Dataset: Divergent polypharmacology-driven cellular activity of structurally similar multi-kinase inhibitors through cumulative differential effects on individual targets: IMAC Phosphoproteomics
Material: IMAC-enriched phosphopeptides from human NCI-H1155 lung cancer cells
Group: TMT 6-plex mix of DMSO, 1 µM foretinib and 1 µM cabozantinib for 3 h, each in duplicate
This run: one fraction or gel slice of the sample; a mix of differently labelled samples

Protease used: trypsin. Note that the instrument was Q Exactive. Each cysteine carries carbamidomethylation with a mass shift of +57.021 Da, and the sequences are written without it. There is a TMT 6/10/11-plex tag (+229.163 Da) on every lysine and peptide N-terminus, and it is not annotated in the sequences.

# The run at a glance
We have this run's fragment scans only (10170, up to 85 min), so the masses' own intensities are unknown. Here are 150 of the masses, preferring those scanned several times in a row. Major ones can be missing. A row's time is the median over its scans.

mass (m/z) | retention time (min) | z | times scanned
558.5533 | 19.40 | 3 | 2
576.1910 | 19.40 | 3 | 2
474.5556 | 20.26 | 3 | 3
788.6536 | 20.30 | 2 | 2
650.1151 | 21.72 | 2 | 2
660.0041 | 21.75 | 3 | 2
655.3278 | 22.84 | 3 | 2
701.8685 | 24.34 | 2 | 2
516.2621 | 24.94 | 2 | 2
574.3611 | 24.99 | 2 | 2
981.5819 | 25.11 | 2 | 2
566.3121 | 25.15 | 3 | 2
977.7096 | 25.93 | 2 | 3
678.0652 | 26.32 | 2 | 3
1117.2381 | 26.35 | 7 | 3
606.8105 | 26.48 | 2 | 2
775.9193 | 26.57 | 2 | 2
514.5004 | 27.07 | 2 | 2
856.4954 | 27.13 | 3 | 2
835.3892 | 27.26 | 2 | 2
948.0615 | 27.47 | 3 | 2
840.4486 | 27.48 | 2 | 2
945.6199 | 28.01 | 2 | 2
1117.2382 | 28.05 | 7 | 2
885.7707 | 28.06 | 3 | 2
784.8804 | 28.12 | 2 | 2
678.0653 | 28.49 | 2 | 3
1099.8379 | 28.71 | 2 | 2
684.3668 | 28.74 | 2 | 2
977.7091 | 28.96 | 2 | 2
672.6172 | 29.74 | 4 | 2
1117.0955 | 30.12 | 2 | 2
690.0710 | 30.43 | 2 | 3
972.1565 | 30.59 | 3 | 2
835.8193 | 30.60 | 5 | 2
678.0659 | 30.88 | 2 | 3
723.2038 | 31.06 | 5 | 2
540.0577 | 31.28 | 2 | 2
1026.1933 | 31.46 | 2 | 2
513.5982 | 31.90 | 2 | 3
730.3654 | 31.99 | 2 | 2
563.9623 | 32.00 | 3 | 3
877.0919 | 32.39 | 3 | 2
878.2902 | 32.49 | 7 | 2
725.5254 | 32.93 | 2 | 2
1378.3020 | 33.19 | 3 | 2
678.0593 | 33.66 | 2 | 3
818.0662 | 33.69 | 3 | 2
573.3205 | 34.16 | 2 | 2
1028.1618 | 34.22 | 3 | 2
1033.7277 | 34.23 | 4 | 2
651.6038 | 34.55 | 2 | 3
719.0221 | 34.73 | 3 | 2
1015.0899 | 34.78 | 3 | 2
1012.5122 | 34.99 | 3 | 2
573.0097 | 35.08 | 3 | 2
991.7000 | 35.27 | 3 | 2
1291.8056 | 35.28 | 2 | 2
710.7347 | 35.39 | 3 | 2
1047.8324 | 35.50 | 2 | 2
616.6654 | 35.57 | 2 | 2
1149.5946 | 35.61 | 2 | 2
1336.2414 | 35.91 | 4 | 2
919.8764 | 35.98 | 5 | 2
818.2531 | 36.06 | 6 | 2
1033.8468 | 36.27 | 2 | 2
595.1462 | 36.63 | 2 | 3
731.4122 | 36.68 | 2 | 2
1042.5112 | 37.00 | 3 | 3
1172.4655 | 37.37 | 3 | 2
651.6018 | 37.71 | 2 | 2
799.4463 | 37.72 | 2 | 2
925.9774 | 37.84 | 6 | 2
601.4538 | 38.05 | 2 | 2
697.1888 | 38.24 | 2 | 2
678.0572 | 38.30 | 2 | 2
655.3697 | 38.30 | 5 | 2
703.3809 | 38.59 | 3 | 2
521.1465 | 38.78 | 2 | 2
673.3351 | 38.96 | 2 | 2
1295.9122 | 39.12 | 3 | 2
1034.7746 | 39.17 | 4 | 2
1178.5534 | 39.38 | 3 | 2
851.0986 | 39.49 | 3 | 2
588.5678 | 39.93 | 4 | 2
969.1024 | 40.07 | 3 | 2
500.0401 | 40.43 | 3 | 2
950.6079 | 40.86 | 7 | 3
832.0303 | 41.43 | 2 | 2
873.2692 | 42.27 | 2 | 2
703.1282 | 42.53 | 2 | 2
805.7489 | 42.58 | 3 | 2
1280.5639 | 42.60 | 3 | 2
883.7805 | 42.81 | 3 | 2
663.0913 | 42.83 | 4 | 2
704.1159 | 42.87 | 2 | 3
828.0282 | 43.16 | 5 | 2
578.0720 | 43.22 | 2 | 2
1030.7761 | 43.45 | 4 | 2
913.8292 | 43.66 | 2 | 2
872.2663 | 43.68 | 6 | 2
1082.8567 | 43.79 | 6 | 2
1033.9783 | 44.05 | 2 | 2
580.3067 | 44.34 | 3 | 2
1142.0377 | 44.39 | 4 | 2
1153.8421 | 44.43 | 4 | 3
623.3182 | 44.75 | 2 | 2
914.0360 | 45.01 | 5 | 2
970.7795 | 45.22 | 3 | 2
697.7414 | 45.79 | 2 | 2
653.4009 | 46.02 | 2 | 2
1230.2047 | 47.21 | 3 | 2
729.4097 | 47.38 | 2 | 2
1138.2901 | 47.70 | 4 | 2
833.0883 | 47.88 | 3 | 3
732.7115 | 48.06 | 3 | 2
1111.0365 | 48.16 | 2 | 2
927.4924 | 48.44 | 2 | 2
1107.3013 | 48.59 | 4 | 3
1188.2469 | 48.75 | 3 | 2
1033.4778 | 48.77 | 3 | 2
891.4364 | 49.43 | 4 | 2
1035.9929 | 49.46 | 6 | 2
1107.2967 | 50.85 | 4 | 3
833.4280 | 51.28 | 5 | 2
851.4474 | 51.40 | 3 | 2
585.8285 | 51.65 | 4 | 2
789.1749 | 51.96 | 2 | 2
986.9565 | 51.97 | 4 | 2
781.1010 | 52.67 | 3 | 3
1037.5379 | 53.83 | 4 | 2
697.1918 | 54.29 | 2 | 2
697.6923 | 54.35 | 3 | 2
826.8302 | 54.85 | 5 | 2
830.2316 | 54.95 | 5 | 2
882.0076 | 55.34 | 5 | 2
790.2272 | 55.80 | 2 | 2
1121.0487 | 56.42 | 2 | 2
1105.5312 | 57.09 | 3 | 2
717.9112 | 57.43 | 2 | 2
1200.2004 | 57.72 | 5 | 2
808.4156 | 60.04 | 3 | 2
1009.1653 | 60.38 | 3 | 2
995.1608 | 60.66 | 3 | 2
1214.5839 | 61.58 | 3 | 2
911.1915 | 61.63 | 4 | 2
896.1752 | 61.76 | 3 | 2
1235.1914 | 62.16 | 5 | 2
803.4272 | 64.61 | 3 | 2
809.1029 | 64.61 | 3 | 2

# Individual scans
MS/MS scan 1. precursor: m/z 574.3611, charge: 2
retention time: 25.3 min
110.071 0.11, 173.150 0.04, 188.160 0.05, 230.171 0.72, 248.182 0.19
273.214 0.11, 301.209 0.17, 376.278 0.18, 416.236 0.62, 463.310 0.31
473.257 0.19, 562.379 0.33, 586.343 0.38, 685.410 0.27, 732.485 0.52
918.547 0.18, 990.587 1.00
Annotated peaks:
376.278,y1 +K
463.310,y2 +S
562.379,y3 +V
732.485,y5 +GI
301.209,b1 +A
416.236,b2 +D
473.257,b3 +G
586.343,b4 +I
685.410,b5 +V
273.214,a1
230.171,whole tag
Possible sequences: {"ADGIVSK": "99%"}
From: Small ribosomal subunit protein eS21 (RPS21, P63220)

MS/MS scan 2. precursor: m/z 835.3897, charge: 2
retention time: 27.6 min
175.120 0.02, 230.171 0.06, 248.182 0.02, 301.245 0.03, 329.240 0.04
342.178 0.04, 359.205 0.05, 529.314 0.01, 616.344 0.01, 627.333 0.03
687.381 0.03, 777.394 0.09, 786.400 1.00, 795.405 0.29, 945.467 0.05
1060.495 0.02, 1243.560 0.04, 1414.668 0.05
Annotated peaks:
175.120,y1 +R
359.205,y3 +PS
529.314,y5 +GI
616.344,y6 +S
687.381,y7 +A
945.467,y9 +EE
1060.495,y10 +D
329.240,b1 +V
342.178,y3-NH3
1243.560,y13-H3PO4
627.333,b5-H3PO4
301.245,a1
786.400,parent-H3PO4^2
230.171,whole tag
Possible sequences: {"VGGS(ph)DEEASGIPSR": "99%"}
From: Suppressor of SWI4 1 homolog (PPAN, Q9NQ55)

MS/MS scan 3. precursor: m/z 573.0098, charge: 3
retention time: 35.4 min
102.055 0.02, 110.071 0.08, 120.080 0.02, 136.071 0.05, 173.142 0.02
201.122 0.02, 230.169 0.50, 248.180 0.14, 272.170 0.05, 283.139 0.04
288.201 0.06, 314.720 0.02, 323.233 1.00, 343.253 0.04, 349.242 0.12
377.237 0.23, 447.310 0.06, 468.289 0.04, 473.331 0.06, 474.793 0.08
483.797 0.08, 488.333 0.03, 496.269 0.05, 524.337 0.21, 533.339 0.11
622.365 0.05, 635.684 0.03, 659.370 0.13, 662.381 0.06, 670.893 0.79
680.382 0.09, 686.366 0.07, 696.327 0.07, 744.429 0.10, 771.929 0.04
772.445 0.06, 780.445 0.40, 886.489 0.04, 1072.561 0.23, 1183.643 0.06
Annotated peaks:
323.233,y3^2 +LRK
622.365,y9^2
670.893,y10^2 +P
377.237,b1 +F
659.370,b4 +PGQ
772.445,b5 +L
886.489,b6 +N
1072.561,b8 +AD
314.720,y3-NH3^2
662.381,b10-H2O^2
349.242,a1
283.139,int PGQ
120.080,imm F
230.169,whole tag
Possible sequences: {"FPGQLNADLRK": "99%"}
From: Tubulin beta-3 chain (TUBB3, Q13509) (or a close relative)

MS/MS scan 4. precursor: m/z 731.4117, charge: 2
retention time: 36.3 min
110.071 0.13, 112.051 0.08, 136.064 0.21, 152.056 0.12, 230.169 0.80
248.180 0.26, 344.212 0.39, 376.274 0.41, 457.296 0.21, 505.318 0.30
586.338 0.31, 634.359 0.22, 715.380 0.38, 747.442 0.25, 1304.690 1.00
Annotated peaks:
376.274,y1 +K
505.318,y2 +E
634.359,y3 +E
747.442,y4 +L
344.212,b1 +N
457.296,b2 +L
586.338,b3 +E
715.380,b4 +E
230.169,whole tag
Possible sequences: {"NLEELEEK": "99%"}
From: Ras GTPase-activating protein-binding protein 2 (G3BP2, Q9UN86)

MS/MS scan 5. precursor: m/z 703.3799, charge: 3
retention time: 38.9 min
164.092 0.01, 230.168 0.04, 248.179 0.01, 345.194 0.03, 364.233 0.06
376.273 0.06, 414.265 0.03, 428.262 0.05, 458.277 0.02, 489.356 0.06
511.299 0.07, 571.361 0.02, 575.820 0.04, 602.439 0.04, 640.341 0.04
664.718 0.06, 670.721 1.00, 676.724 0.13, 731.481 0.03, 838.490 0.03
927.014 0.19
Annotated peaks:
376.273,y1 +K
489.356,y2 +I
602.439,y3 +I
731.481,y4 +E
345.194,b1 +D
458.277,b2 +I
571.361,b3 +I
364.233,b4^2 +R
428.262,b5^2 +Q
838.490,b5-NH3
511.299,b7-H3PO4^2
575.820,b8-H3PO4^2
640.341,b9-H3PO4^2
670.721,parent-H3PO4^3
230.168,whole tag
Possible sequences: {"DIIRQPS(ph)EEEIIK": "99%"}
From: Astrocytic phosphoprotein PEA-15 (PEA15, Q15121)

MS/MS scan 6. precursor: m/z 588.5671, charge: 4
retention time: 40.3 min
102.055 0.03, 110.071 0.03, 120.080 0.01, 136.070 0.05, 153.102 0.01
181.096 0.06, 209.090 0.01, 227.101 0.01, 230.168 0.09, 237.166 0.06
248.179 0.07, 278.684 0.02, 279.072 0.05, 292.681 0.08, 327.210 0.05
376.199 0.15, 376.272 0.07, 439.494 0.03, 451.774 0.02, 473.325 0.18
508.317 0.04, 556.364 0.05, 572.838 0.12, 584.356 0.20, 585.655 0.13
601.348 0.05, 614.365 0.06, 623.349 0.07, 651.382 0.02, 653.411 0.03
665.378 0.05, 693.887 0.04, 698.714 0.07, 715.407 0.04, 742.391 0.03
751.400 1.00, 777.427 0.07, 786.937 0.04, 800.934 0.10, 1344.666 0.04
Annotated peaks:
376.272,y1 +K
473.325,y2 +P
237.166,y2^2
376.199,y4^2 +PT(ph)
451.774,b3^2 +WEK
508.317,b4^2 +L
572.838,b5^2 +E
601.348,b6^2 +G
665.378,b7^2 +Q
693.887,b8^2 +G
800.934,b10^2 +DV
556.364,y3-H3PO4
278.684,y3-H3PO4^2
653.411,y4-H3PO4
327.210,y4-H3PO4^2
742.391,b9-H2O^2
279.072,int PT(ph)
102.055,imm E
230.168,whole tag
Possible sequences: {"WEKLEGQGDVPT(ph)PK": "99%"}
From: Protein SGT1 homolog (SUGT1, Q9Y2Z0)

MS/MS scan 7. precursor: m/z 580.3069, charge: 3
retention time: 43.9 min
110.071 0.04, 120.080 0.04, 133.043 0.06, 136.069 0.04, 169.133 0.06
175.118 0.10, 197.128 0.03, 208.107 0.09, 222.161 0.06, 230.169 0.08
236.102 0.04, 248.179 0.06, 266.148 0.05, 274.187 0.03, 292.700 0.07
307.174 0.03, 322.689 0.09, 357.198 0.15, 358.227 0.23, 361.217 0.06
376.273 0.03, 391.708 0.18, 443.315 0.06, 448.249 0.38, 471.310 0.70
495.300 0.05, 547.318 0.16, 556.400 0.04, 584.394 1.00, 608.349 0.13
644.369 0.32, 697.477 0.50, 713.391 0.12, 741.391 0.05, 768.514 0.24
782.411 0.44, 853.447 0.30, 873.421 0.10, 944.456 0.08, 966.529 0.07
Annotated peaks:
175.118,y1 +R
274.187,y2 +V
361.217,y3 +S
448.249,y4 +S
547.318,y5 +V
644.369,y6 +P
322.689,y6^2
358.227,b1 +Q
471.310,b2 +I
584.394,b3 +L
697.477,b4 +I
768.514,b5 +A
713.391,y7-H3PO4
357.198,y7-H3PO4^2
873.421,y8-H3PO4
944.456,y9-H3PO4
443.315,a2
556.400,a3
169.133,int PV-CO
197.128,int PV
133.043,imm C(cam)
230.169,whole tag
Possible sequences: {"QILIACS(ph)PVSSVR": "99%"}
From: Deoxynucleotidyltransferase terminal-interacting protein 2 (DNTTIP2, Q5QJE6)

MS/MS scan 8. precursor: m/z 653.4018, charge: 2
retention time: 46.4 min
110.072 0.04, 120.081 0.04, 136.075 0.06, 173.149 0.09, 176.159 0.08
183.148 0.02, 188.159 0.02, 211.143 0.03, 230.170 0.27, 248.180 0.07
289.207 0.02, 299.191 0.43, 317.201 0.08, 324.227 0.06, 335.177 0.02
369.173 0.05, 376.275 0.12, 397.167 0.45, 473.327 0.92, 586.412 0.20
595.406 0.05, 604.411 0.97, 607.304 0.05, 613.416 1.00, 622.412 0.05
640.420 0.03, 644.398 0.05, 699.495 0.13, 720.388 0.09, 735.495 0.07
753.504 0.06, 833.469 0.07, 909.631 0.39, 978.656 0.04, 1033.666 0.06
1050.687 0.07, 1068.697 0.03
Annotated peaks:
376.275,y1 +K
473.327,y2 +P
586.412,y3 +L
699.495,y4 +L
909.631,y6 +PI
397.167,b1 +S(ph)
607.304,b3 +PI
720.388,b4 +L
833.469,b5 +L
622.412,b4-H3PO4
735.495,b5-H3PO4
369.173,a1
604.411,parent-H3PO4^2
644.398,parent-H2O^2
183.148,int PI-CO
211.143,int PI
324.227,int PIL
230.170,whole tag
Possible sequences: {"S(ph)PILLPK": "99%"}
From: Protein bicaudal D homolog 2 (BICD2, Q8TD16)

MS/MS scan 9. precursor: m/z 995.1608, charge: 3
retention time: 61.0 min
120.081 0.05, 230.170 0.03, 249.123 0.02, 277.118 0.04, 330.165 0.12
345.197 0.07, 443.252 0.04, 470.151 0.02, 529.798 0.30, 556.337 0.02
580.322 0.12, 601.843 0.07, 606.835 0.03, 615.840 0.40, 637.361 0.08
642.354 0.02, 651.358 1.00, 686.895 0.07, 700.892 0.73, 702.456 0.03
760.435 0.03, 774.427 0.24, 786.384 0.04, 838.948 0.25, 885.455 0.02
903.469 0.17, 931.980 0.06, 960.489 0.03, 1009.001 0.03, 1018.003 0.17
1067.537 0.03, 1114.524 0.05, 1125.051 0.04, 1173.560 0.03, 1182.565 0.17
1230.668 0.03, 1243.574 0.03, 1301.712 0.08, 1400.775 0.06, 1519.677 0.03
Annotated peaks:
345.197,b1 +D
702.456,b2 +K
529.798,b6^2
580.322,b7^2 +T
1230.668,b8 +A
615.840,b8^2
1301.712,b9 +A
651.358,b9^2
1400.775,b10 +V
700.892,b10^2
774.427,b11^2 +F
838.948,b12^2 +E
903.469,b13^2 +E
931.980,b14^2 +G
960.489,b15^2 +G
1018.003,b16^2 +D
1067.537,b17^2 +V
1125.051,b18^2 +D
1182.565,b19^2 +D
330.165,y3-CH4SO
443.252,y4-CH4SO
556.337,y5-CH4SO
786.384,y7-CH4SO
885.455,y8-CH4SO
1114.524,y11-CH4SO
1243.574,y12-CH4SO
1519.677,y14-CH4SO
606.835,b8-H2O^2
642.354,b9-H2O^2
1009.001,b16-H2O^2
1173.560,b19-H2O^2
249.123,int FE-CO
277.118,int FE
120.081,imm F
230.170,whole tag
Possible sequences: {"DKPSGDTAAVFEEGGDVDDLLDM(ox)I": "99%"}
From: X-ray repair cross-complementing protein 5 (XRCC5, P13010)

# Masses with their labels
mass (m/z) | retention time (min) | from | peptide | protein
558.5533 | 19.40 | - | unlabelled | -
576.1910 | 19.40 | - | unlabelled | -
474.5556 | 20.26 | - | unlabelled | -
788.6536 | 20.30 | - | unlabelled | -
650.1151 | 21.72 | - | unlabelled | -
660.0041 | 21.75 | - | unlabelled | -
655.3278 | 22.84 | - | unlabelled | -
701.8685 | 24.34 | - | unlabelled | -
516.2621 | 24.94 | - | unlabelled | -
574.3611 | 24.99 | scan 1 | ADGIVSK | RPS21
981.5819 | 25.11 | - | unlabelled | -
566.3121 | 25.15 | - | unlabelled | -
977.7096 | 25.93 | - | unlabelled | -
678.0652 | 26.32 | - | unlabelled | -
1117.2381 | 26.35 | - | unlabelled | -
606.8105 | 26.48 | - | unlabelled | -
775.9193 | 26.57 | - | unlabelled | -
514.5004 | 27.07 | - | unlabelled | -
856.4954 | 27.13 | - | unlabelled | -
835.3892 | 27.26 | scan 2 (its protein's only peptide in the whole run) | VGGS(ph)DEEASGIPSR | PPAN (rests on one peptide)
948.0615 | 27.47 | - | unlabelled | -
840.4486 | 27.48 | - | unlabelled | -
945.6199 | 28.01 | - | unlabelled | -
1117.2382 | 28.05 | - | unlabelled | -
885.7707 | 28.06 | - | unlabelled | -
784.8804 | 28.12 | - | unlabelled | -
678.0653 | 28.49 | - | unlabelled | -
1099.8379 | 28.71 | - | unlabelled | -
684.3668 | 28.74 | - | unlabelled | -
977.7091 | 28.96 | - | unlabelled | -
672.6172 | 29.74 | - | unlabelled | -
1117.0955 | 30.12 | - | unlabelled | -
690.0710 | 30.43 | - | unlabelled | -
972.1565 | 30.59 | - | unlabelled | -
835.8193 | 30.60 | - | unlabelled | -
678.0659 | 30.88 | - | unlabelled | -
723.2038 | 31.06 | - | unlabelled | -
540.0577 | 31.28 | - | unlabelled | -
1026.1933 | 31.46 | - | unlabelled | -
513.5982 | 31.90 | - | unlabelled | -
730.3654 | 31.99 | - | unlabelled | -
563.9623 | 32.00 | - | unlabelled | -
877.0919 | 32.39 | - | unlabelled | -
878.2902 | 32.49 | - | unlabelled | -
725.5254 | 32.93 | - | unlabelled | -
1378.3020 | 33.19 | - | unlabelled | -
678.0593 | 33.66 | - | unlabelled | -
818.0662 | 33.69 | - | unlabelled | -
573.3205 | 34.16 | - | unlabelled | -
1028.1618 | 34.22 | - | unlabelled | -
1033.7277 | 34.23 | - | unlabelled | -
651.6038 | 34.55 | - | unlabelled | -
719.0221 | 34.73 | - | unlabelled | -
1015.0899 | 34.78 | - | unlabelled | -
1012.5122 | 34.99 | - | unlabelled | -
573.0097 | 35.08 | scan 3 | FPGQLNADLRK | TUBB3 (or a close relative)
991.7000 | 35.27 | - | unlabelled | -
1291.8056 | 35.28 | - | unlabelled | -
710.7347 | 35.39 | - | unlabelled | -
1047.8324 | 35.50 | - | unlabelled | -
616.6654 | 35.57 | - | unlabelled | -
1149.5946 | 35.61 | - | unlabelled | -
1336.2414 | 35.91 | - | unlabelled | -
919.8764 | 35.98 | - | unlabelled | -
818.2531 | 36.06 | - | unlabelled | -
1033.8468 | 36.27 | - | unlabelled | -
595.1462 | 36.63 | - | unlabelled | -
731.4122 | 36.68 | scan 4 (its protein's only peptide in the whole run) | NLEELEEK | G3BP2 (rests on one peptide)
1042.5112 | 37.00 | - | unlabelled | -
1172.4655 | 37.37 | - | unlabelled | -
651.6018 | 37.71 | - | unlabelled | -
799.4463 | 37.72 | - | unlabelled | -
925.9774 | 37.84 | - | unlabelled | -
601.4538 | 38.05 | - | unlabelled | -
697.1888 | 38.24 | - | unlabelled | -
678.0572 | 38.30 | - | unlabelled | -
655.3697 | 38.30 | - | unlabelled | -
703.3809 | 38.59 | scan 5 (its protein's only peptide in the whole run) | DIIRQPS(ph)EEEIIK | PEA15 (rests on one peptide)
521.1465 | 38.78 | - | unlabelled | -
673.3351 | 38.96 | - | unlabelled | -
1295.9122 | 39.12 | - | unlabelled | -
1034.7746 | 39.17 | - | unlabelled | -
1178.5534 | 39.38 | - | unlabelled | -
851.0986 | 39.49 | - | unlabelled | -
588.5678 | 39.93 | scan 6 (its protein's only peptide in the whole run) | WEKLEGQGDVPT(ph)PK | SUGT1 (rests on one peptide)
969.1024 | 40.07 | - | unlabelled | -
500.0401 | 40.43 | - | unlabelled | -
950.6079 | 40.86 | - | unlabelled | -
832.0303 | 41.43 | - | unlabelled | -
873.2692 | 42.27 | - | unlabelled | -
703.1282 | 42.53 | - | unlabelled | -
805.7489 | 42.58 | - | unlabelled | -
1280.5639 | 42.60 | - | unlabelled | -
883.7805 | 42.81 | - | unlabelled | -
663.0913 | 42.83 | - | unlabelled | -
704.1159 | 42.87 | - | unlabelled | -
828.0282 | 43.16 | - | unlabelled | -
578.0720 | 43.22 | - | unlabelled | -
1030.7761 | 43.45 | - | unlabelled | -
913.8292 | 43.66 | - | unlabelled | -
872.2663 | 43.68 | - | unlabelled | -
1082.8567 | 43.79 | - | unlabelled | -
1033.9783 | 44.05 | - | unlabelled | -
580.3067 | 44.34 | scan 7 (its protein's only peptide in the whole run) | QILIACS(ph)PVSSVR | DNTTIP2 (rests on one peptide)
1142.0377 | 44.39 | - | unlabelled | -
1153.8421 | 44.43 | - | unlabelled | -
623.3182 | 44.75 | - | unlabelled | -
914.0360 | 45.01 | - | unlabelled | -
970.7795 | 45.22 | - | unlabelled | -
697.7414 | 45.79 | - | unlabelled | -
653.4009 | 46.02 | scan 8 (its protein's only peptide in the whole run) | S(ph)PILLPK | BICD2 (rests on one peptide)
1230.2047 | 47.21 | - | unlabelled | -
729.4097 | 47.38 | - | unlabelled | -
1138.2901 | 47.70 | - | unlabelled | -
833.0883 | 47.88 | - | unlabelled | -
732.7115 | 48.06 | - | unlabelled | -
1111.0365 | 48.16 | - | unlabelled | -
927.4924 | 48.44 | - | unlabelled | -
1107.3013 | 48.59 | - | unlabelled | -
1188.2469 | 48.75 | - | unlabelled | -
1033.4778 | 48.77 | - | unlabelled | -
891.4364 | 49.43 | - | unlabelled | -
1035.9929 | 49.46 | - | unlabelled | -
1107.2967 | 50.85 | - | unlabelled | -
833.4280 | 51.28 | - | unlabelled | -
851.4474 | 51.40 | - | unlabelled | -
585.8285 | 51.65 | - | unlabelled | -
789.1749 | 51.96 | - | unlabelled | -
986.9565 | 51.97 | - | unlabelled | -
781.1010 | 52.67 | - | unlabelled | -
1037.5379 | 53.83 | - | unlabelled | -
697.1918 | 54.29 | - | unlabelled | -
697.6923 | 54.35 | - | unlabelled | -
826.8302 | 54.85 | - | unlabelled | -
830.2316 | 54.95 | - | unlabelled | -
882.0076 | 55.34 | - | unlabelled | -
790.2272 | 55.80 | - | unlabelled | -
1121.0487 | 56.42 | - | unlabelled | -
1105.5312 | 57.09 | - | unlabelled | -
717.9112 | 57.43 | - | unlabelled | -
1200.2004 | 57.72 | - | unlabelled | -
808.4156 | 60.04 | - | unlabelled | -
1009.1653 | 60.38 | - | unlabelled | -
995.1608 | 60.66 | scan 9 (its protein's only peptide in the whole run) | DKPSGDTAAVFEEGGDVDDLLDM(ox)I | XRCC5 (rests on one peptide)
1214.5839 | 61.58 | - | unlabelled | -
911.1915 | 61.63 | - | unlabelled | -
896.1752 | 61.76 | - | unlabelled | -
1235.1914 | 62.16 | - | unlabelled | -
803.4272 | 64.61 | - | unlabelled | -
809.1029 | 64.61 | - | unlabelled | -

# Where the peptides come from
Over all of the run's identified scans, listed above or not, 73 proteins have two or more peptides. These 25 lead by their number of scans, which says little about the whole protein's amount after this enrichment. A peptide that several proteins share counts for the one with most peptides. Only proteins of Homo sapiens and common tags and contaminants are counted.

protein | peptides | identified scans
Microtubule-associated protein 1B (MAP1B, P46821) | 6 | 8
Serine/arginine repetitive matrix protein 2 (SRRM2, Q9UQ35) | 6 | 6
Heat shock protein HSP 90-beta (HSP90AB1, P08238) | 5 | 5
Calcyclin-binding protein (CACYBP, Q9HB71) | 2 | 5
Heat shock protein HSP 90-alpha (HSP90AA1, P07900) | 4 | 4
Phosphoglycerate kinase 1 (PGK1, P00558) | 4 | 4
Spectrin beta chain, non-erythrocytic 1 (SPTBN1, Q01082) | 4 | 4
14-3-3 protein epsilon (YWHAE, P62258) | 3 | 4
Triosephosphate isomerase (TPI1, P60174) | 3 | 4
Interleukin enhancer-binding factor 3 (ILF3, Q12906) | 3 | 4
Lupus La protein (SSB, P05455) | 3 | 4
Prelamin-A/C (LMNA, P02545) | 3 | 4
Alpha-enolase (ENO1, P06733) | 3 | 4
Small ribosomal subunit protein uS4 (RPS9, P46781) | 3 | 4
Treacle protein (TCOF1, Q13428) | 3 | 4
Eukaryotic translation initiation factor 4 gamma 1 (EIF4G1, Q04637) | 3 | 4
Girdin (CCDC88A, Q3V6T2) | 2 | 4
Kinectin (KTN1, Q86UP2) | 2 | 4
TP53-binding protein 1 (TP53BP1, Q12888) | 2 | 4
Actin, cytoplasmic 2 (ACTG1, P63261) (or a close relative) | 3 | 3
Tubulin beta-3 chain (TUBB3, Q13509) (or a close relative) | 3 | 3
Afadin (AFDN, P55196) | 3 | 3
Serine/arginine repetitive matrix protein 1 (SRRM1, Q8IYB3) | 3 | 3
Heterogeneous nuclear ribonucleoproteins C1/C2 (HNRNPC, P07910) | 3 | 3
Fructose-bisphosphate aldolase A (ALDOA, P04075) | 3 | 3